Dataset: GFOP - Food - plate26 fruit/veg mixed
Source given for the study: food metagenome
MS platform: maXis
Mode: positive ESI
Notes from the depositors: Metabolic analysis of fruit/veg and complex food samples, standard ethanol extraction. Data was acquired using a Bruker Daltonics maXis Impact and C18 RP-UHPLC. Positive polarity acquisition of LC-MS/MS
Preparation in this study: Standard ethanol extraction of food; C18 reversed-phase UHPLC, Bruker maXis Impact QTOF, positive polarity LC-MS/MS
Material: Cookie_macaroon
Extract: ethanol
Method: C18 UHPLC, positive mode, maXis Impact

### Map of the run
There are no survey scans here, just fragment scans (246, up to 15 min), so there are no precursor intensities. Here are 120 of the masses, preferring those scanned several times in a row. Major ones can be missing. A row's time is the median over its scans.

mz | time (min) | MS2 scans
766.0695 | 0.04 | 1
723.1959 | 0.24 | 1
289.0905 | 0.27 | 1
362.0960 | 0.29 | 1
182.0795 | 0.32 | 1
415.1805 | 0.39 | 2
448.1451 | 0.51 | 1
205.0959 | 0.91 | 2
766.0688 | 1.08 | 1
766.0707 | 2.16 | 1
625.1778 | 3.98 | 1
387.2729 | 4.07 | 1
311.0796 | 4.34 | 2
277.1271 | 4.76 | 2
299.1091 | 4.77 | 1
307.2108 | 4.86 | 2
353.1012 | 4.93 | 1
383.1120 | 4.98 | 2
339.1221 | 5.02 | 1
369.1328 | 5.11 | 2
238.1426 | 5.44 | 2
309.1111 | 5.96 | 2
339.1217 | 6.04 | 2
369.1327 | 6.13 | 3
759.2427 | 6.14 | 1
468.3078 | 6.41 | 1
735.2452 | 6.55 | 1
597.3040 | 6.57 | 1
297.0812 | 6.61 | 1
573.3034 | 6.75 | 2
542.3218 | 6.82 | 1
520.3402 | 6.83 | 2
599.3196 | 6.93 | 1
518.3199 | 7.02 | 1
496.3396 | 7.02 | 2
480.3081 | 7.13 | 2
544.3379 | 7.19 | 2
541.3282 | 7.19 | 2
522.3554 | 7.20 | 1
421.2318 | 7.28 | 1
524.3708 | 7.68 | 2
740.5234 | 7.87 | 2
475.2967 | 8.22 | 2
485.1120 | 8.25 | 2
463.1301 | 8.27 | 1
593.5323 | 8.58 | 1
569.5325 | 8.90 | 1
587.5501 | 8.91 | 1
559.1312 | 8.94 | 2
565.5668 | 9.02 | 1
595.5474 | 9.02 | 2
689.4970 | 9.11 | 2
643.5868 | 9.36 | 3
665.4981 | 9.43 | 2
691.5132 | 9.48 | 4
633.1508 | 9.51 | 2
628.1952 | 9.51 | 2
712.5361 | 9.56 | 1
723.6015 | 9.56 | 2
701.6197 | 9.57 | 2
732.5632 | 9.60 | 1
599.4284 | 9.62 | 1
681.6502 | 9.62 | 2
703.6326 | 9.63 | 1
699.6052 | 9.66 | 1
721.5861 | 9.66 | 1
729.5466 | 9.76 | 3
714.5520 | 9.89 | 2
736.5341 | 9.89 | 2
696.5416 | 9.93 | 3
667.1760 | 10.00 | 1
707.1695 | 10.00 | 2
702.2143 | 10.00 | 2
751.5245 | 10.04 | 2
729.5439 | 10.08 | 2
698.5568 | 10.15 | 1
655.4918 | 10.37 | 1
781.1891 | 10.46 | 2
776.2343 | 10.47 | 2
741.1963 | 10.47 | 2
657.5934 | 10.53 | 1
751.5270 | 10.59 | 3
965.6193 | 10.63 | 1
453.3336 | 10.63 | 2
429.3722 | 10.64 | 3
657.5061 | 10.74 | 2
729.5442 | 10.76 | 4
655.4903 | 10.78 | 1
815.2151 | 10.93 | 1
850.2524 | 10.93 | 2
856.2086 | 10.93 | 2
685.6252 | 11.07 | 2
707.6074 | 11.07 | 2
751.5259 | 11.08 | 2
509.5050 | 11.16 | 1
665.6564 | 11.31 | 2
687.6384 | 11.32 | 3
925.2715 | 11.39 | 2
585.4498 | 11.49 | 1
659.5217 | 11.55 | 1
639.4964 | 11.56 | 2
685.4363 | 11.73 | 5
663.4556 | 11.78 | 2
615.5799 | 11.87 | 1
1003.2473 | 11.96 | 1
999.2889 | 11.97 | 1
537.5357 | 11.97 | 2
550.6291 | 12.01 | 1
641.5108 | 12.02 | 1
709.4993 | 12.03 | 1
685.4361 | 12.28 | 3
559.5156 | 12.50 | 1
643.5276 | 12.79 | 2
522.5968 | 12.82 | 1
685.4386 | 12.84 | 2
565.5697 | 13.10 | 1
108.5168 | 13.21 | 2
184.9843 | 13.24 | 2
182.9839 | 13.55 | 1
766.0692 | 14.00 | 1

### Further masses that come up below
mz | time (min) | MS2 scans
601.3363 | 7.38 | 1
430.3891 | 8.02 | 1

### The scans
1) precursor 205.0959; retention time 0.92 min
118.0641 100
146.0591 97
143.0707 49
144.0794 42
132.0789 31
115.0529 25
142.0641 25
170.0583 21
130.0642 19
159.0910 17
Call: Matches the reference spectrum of Tryptophan. Formula C11H12N2O2, ion [M+H]+, structure NC(Cc1c[nH]c2ccccc12)C(=O)O. (Organoheterocyclic compounds > Indoles and derivatives).
Peaks:
  170.0583 = C11H8NO+ loss of H2O + NH3
  159.0910 = C10H11N2+ tryptophan immonium
  146.0591 = C9H8NO+ loss of C2H5NO
  144.0794 = C10H10N+ loss of CH3NO2
  142.0641 = C10H8N+ loss of CH5NO2
  132.0789 = C9H10N+ (*Cc1c[nH]c2ccccc12)
  130.0642 = C9H8N+ indolylmethyl (quinolinium)
  118.0641 = C8H8N+ (*c1c[nH]c2ccccc12)
  115.0529 = C9H7+ loss of C2H6N2O2

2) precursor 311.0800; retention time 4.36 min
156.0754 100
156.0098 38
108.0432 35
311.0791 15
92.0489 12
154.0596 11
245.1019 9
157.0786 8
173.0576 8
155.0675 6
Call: Likely Sulfadimethoxine, COc1cc(NS(=O)(=O)c2ccc(N)cc2)nc(OC)n1 (C12H14N4O4S, [M+H]+). Estimated probability 0.79. Likely class: Benzene and substituted derivatives.
Peaks:
  311.0791 = C12H15N4O4S+ precursor
  245.1019 = C12H13N4O2+ loss of H2O2S
  156.0754 = C6H10N3O2+ (*Nc1cc(OC)nc(OC)n1)
  156.0098 = C6H6NO2S+ (*S(=O)(=O)c1ccc(N)cc1)
  154.0596 = C6H8N3O2+ (*Nc1cc(OC)nc(OC)n1)
  108.0432 = C6H6NO+
  92.0489 = C6H6N+ (*c1ccc(N)cc1)
Chance of each structure for C12H14N4O4S [M+H]+:
  Sulfadimethoxine, COc1cc(NS(=O)(=O)c2ccc(N)cc2)nc(OC)n1: 0.79
  sulphamoprine, COc1cc(OC)nc(NS(=O)(=O)c2ccc(N)cc2)n1: 0.09
  Sulfadoxine, COc1ncnc(NS(=O)(=O)c2ccc(N)cc2)c1OC: 0.05
  something else: 0.07

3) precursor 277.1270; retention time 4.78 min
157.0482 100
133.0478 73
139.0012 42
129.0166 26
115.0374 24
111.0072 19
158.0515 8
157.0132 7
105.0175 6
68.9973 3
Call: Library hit: Triethyl citrate; C12H20O7; [M+H]+; C(C)OC(=O)C(O)(CC(=O)OCC)CC(=O)OCC. (Organic acids and derivatives / Carboxylic acids and derivatives).
Peaks:
  157.0482 = C7H9O4+
  133.0478 = C5H9O4+
  129.0166 = C5H5O4+
  115.0374 = C5H7O3+
  111.0072 = C5H3O3+
  105.0175 = C3H5O4+

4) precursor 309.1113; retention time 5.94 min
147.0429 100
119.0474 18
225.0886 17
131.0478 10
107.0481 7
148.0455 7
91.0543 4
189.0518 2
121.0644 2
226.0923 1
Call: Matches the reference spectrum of Bisdemethoxycurcumin. Formula C19H16O4, ion [M+H]+, structure O=C(C=Cc1ccc(O)cc1)CC(=O)C=Cc1ccc(O)cc1. The isomer 5-hydroxy-1,7-bis(4-hydroxyphenyl)hepta-1,4,6-trien-3-one (O=C(C=Cc1ccc(O)cc1)C=C(O)C=Cc1ccc(O)cc1) fits about as well.
Peaks:
  225.0886 = C15H13O2+ loss of C4H4O2
  189.0518 = C11H9O3+
  147.0429 = C9H7O2+
  131.0478 = C9H7O+
  121.0644 = C8H9O+
  119.0474 = C8H7O+
  107.0481 = C7H7O+
  91.0543 = C7H7+

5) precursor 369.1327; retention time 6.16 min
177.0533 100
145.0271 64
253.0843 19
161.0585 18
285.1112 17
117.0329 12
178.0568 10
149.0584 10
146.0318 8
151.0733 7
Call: Putatively curcumin (C21H20O6, [M+H]+): Oc1ccc(C=CC(=O)CC(=O)C=Cc2ccc(O)c(OC)c2)cc1OC The isomer COc1cc(C=CC(=O)C=C(O)C=Cc2ccc(O)c(OC)c2)ccc1O fits about as well.
Peaks:
  285.1112 = C17H17O4+ loss of C4H4O2
  253.0843 = C16H13O3+
  177.0533 = C10H9O3+
  161.0585 = C10H9O2+
  151.0733 = C9H11O2+
  149.0584 = C9H9O2+
  145.0271 = C9H5O2+
  117.0329 = C8H5O+

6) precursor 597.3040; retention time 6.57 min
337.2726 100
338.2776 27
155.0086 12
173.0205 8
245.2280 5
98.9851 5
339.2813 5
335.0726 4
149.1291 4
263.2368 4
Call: Tentatively the lipid LPI 18:2 (C27H49O12P, [M+H]+). Estimated probability 0.67.
Peaks:
  337.2726 = C21H37O3+
  335.0726 = C9H20O11P+
  173.0205 = C3H10O6P+
  155.0086 = C3H8O5P+

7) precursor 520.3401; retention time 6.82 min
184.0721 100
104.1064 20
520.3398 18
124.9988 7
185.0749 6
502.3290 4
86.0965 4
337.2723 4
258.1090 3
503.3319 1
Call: Lipid: LPC 18:2 (C26H50NO7P, [M+H]+). Double-bond position and branching are not determined.
Peaks:
  520.3398 = C26H51NO7P+ precursor
  184.0721 = C5H15NO4P+
  124.9988 = C2H6O4P+
  104.1064 = C5H14NO+

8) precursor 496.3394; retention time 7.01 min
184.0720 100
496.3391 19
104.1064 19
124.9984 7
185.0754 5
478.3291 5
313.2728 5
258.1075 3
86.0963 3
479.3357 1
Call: Fragments are those of a lysophosphatidylcholine. Mass fits LPC 16:0, C24H50NO7P, as [M+H]+. The spectrum gives chain length, not branching or attachment site.
Peaks:
  496.3391 = C24H51NO7P+ precursor
  478.3291 = C24H49NO6P+ loss of H2O
  313.2728 = C19H37O3+
  184.0720 = C5H15NO4P+
  124.9984 = C2H6O4P+
  104.1064 = C5H14NO+

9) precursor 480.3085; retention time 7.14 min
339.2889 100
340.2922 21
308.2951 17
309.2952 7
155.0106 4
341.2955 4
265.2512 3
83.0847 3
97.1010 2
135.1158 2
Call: Fragments are those of a lysophosphatidylethanolamine. Mass fits LPE 18:1, C23H46NO7P, as [M+H]+.
Peaks:
  339.2889 = C21H39O3+
  308.2951 = C20H38NO+

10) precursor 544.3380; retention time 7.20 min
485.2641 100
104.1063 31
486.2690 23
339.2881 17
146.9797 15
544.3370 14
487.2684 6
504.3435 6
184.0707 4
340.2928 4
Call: Tentative: LPC 18:1 (C26H52NO7P, [M+Na]+). Double-bond position and branching are not determined.
Peaks:
  544.3370 = C26H52NNaO7P+ precursor
  485.2641 = C23H43NaO7P+ loss of C3H9N
  339.2881 = C21H39O3+
  146.9797 = C2H5NaO4P+
  104.1063 = C5H14NO+

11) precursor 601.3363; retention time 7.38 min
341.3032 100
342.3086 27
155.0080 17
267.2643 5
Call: Probably LPI 18:0, C27H53O12P, as [M+H]+. Estimated probability 0.77.
Peaks:
  341.3032 = C21H41O3+
  267.2643 = C18H35O+
  155.0080 = C3H8O5P+

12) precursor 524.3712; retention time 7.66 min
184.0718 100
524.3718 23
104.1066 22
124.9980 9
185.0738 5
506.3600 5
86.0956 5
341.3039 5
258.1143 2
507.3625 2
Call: [M+H]+ of LPC 18:0, C26H54NO7P (rule-based lipid annotation). The spectrum gives chain length, not branching or attachment site.
Peaks:
  524.3718 = C26H55NO7P+ precursor
  506.3600 = C26H53NO6P+ loss of H2O
  341.3039 = C21H41O3+
  184.0718 = C5H15NO4P+
  124.9980 = C2H6O4P+
  104.1066 = C5H14NO+
  86.0956 = C5H12N+

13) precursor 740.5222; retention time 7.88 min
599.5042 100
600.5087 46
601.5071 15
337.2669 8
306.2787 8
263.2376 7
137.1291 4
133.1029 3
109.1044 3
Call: [M+H]+ of PE 36:4, C41H74NO8P (rule-based lipid annotation).
Peaks:
  306.2787 = C20H36NO+

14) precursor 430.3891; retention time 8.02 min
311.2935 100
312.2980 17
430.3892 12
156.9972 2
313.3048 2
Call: [M]+ of C25H52NO4; a weak lead is bis(2-hydroxyethyl)-methyl-(2-octadecanoyloxyethyl)azanium, CCCCCCCCCCCCCCCCCC(=O)OCC[N+](C)(CCO)CCO or something close to it. Estimated probability 0.62.
Peaks:
  430.3892 = C25H52NO4+ precursor
  311.2935 = C20H39O2+

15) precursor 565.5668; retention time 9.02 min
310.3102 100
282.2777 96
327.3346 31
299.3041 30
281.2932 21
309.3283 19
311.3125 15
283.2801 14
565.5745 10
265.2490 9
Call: [M+H]+ of C36H72N2O2; a weak lead is N-[2-(hexadecanoylamino)ethyl]octadecanamide, CCCCCCCCCCCCCCCCCC(=O)NCCNC(=O)CCCCCCCCCCCCCCC or something close to it. Estimated probability 0.52. Likely class: Fatty Acyls.
Peaks:
  327.3346 = C20H43N2O+
  310.3102 = C20H40NO+
  299.3041 = C18H39N2O+
  282.2777 = C18H36NO+
  281.2932 = C18H37N2+
  265.2490 = C18H33O+
Chance of each structure for C36H72N2O2 [M+H]+:
  N-[2-(hexadecanoylamino)ethyl]octadecanamide, CCCCCCCCCCCCCCCCCC(=O)NCCNC(=O)CCCCCCCCCCCCCCC: 0.43
  something else: 0.57

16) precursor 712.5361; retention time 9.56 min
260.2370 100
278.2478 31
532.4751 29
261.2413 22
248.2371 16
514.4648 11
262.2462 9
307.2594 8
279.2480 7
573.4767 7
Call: Tentatively the lipid HexCer 34:3;O3 (C40H73NO9, [M+H]+). Estimated probability 0.58.
Peaks:
  307.2594 = C20H35O2+
  278.2478 = C18H32NO+
  260.2370 = C18H30N+
  248.2371 = C17H30N+

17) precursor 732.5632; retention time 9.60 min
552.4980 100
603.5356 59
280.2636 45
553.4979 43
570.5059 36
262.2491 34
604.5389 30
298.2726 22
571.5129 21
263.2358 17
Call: Tentatively the lipid HexCer 34:1;O4 (C40H77NO10, [M+H]+). Estimated probability 0.51.
Peaks:
  570.5059 = C34H68NO5+
  553.4979 = C38H65O2+
  552.4980 = C34H66NO4+
  298.2726 = C18H36NO2+
  280.2636 = C18H34NO+
  263.2358 = C18H31O+
  262.2491 = C18H32N+

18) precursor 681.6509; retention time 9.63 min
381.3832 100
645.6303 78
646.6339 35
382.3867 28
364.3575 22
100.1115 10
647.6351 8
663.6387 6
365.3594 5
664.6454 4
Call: [M+H]+ of C42H84N2O4; a weak lead is CCCCCCC(O)CCCCCCCCCCC(=O)NCCCCCCNC(=O)CCCCCCCCCCC(O)CCCCCC or something close to it. Estimated probability 0.51. Likely class: Fatty Acyls.
Peaks:
  663.6387 = C42H83N2O3+ loss of H2O
  381.3832 = C24H49N2O+
  364.3575 = C24H46NO+
  100.1115 = C6H14N+

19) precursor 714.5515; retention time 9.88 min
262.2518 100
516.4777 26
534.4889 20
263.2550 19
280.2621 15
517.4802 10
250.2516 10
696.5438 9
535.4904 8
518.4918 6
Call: Tentatively the lipid HexCer 34:2;O3 (C40H75NO9, [M+H]+). Estimated probability 0.53.
Peaks:
  518.4918 = C34H64NO2+
  516.4777 = C34H62NO2+
  280.2621 = C18H34NO+
  262.2518 = C18H32N+
  250.2516 = C17H32N+

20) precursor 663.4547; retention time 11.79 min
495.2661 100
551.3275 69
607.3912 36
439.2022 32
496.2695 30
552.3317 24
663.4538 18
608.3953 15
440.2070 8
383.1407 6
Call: Putatively Tris(2,4-di-tert-butylphenyl)phosphate (C42H63O4P, [M+H]+): CC(C)(C)c1ccc(OP(=O)(Oc2ccc(C(C)(C)C)cc2C(C)(C)C)Oc2ccc(C(C)(C)C)cc2C(C)(C)C)c(C(C)(C)C)c1. Belongs to Organic acids and derivatives / Organic phosphoric acids and derivatives.
Peaks:
  663.4538 = C42H64O4P+ precursor
  607.3912 = C38H56O4P+ loss of C4H8
  551.3275 = C34H48O4P+
  495.2661 = C30H40O4P+
  439.2022 = C26H32O4P+
  383.1407 = C22H24O4P+

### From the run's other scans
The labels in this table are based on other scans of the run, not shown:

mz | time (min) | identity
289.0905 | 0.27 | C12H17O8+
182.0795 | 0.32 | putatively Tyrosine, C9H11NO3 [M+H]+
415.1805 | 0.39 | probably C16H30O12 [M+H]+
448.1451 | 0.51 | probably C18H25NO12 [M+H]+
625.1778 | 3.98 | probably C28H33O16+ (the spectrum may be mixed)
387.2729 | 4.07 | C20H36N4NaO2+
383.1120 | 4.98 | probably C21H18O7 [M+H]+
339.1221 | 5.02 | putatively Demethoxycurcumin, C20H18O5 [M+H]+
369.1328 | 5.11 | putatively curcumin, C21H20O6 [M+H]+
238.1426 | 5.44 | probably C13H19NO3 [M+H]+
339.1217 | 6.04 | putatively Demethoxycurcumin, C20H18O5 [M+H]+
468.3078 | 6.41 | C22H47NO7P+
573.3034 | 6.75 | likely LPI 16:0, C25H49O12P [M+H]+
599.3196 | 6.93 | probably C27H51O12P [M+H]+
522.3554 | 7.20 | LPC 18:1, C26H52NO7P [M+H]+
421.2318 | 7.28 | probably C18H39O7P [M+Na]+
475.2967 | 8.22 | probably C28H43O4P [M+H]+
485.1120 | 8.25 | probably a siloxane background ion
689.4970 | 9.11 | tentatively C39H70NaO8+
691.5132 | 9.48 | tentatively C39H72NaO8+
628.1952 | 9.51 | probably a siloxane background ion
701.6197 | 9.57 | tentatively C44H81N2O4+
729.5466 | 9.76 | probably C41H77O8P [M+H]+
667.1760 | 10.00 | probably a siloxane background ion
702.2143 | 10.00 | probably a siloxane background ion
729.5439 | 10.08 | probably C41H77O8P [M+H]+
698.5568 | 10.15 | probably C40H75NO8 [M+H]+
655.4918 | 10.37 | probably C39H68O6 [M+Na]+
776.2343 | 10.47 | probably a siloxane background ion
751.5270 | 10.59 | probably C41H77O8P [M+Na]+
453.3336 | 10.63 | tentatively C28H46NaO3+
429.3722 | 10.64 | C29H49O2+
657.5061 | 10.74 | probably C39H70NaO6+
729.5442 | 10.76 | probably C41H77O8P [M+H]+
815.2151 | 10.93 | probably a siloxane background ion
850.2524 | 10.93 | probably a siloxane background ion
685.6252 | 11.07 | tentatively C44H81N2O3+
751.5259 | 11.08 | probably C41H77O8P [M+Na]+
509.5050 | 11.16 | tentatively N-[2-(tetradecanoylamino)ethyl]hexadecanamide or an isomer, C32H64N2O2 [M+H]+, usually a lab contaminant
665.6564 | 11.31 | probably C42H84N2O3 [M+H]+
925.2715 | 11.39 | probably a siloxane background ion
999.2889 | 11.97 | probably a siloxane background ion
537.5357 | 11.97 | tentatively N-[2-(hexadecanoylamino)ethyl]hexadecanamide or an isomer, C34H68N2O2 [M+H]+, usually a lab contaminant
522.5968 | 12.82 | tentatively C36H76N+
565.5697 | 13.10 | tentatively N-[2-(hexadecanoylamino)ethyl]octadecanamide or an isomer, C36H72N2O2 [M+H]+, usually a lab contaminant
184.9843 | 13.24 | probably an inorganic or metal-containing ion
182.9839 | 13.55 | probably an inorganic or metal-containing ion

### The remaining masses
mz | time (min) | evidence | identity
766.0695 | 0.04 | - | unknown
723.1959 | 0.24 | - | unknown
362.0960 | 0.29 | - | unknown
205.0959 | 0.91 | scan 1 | putatively Tryptophan, C11H12N2O2 [M+H]+
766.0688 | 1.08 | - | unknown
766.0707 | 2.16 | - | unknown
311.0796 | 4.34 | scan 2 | likely Sulfadimethoxine, C12H14N4O4S [M+H]+, often an added standard
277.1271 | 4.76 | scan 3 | putatively Triethyl citrate, C12H20O7 [M+H]+, usually a lab contaminant
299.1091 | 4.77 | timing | probably [M+Na]+ of the molecule that gives 277.1271 (putatively Triethyl citrate), usually a lab contaminant
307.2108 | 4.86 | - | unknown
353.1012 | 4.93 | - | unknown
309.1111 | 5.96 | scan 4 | putatively Bisdemethoxycurcumin or an isomer, C19H16O4 [M+H]+
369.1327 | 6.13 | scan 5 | putatively curcumin or an isomer, C21H20O6 [M+H]+
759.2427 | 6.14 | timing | probably [2M+Na]+ of the molecule that gives 369.1327 (putatively curcumin or an isomer)
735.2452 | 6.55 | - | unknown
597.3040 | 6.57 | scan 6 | tentatively LPI 18:2, C27H49O12P [M+H]+
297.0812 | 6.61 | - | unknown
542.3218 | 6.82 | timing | probably [M+Na]+ of the molecule that gives 520.3402 (LPC 18:2)
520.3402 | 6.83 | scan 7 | LPC 18:2, C26H50NO7P [M+H]+
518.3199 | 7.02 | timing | probably [M+Na]+ of the molecule that gives 496.3396 (LPC 16:0)
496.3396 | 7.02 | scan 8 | LPC 16:0, C24H50NO7P [M+H]+
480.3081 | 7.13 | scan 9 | LPE 18:1, C23H46NO7P [M+H]+
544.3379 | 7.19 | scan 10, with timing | probably [M+Na]+ of the molecule that gives 522.3554 (LPC 18:1)
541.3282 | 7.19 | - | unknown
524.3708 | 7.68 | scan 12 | LPC 18:0, C26H54NO7P [M+H]+
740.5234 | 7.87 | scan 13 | PE 36:4, C41H74NO8P [M+H]+
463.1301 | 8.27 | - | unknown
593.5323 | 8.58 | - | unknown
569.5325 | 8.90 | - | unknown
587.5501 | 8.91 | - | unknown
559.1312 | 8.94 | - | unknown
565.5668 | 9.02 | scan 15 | tentatively N-[2-(hexadecanoylamino)ethyl]octadecanamide or an isomer, C36H72N2O2 [M+H]+, usually a lab contaminant
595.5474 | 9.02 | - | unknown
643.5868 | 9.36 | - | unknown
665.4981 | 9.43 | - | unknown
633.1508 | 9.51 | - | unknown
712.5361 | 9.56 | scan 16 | tentatively HexCer 34:3;O3, C40H73NO9 [M+H]+
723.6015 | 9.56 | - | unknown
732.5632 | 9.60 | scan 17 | tentatively HexCer 34:1;O4, C40H77NO10 [M+H]+
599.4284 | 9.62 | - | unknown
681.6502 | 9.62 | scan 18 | tentatively CCCCCCC(O)CCCCCCCCCCC(=O)NCCCCCCNC(=O)CCCCCCCCCCC(O)CCCCCC or an isomer, C42H84N2O4 [M+H]+, usually a lab contaminant
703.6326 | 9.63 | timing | probably [M+Na]+ of the molecule that gives 681.6502 (C42H84N2O4), usually a lab contaminant
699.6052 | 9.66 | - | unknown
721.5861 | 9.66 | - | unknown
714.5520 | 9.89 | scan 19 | tentatively HexCer 34:2;O3, C40H75NO9 [M+H]+
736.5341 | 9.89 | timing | probably [M+Na]+ of the molecule that gives 714.5520 (tentatively HexCer 34:2;O3)
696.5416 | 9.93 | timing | probably [M+H-H2O]+ of the molecule that gives 714.5520 (tentatively HexCer 34:2;O3)
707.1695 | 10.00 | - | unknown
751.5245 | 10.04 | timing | probably [M+Na]+ of the molecule that gives 729.5439 (C41H77O8P)
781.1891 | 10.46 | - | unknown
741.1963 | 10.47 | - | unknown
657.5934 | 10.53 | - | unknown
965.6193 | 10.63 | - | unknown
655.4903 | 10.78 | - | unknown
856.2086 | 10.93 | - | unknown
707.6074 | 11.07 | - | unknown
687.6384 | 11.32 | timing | probably [M+Na]+ of the molecule that gives 665.6564 (C42H84N2O3)
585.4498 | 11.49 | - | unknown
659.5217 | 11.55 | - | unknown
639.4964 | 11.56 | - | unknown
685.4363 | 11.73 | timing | probably [M+Na]+ of the molecule that gives 663.4556 (putatively Tris(2,4-di-tert-butylphenyl)phosphate), usually a lab contaminant
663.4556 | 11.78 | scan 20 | putatively Tris(2,4-di-tert-butylphenyl)phosphate, C42H63O4P [M+H]+, usually a lab contaminant
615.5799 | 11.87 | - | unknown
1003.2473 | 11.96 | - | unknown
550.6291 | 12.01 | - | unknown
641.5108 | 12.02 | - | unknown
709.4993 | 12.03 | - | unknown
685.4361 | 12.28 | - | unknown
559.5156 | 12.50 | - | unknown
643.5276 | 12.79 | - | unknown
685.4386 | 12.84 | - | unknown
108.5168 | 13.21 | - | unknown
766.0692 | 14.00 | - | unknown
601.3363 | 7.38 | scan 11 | likely LPI 18:0, C27H53O12P [M+H]+
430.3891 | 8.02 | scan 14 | tentatively bis(2-hydroxyethyl)-methyl-(2-octadecanoyloxyethyl)azanium or an isomer, C25H52NO4 [M]+, usually a lab contaminant

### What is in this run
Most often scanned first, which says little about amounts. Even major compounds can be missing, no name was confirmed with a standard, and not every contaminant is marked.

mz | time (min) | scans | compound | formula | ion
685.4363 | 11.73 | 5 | putatively Tris(2,4-di-tert-butylphenyl)phosphate, usually a lab contaminant | C42H63O4P | probably [M+Na]+
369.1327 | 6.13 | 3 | putatively curcumin or an isomer | C21H20O6 | [M+H]+
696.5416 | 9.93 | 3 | tentatively HexCer 34:2;O3 | C40H75NO9 | probably [M+H-H2O]+
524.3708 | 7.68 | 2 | LPC 18:0 | C26H54NO7P | [M+H]+
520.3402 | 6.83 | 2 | LPC 18:2 | C26H50NO7P | [M+H]+
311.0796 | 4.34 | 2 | likely Sulfadimethoxine, often an added standard | C12H14N4O4S | [M+H]+
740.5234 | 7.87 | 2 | PE 36:4 | C41H74NO8P | [M+H]+
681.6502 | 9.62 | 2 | tentatively CCCCCCC(O)CCCCCCCCCCC(=O)NCCCCCCNC(=O)CCCCCCCCCCC(O)CCCCCC or an isomer, usually a lab contaminant | C42H84N2O4 | [M+H]+
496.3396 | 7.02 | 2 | LPC 16:0 | C24H50NO7P | [M+H]+
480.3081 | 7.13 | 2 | LPE 18:1 | C23H46NO7P | [M+H]+
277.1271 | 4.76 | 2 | putatively Triethyl citrate, usually a lab contaminant | C12H20O7 | [M+H]+
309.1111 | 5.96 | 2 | putatively Bisdemethoxycurcumin or an isomer | C19H16O4 | [M+H]+
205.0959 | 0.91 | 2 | putatively Tryptophan | C11H12N2O2 | [M+H]+
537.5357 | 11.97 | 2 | tentatively N-[2-(hexadecanoylamino)ethyl]hexadecanamide or an isomer, usually a lab contaminant | C34H68N2O2 | [M+H]+
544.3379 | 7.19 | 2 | LPC 18:1 | C26H52NO7P | probably [M+Na]+
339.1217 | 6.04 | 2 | putatively Demethoxycurcumin | C20H18O5 | [M+H]+
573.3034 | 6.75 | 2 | likely LPI 16:0 | C25H49O12P | [M+H]+
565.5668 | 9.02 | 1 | tentatively N-[2-(hexadecanoylamino)ethyl]octadecanamide or an isomer, usually a lab contaminant | C36H72N2O2 | [M+H]+
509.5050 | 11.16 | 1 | tentatively N-[2-(tetradecanoylamino)ethyl]hexadecanamide or an isomer, usually a lab contaminant | C32H64N2O2 | [M+H]+
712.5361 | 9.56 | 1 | tentatively HexCer 34:3;O3 | C40H73NO9 | [M+H]+
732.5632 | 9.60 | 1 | tentatively HexCer 34:1;O4 | C40H77NO10 | [M+H]+
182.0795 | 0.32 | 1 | putatively Tyrosine | C9H11NO3 | [M+H]+
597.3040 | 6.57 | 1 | tentatively LPI 18:2 | C27H49O12P | [M+H]+
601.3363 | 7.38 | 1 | likely LPI 18:0 | C27H53O12P | [M+H]+
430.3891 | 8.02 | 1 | tentatively bis(2-hydroxyethyl)-methyl-(2-octadecanoyloxyethyl)azanium or an isomer, usually a lab contaminant | C25H52NO4 | [M]+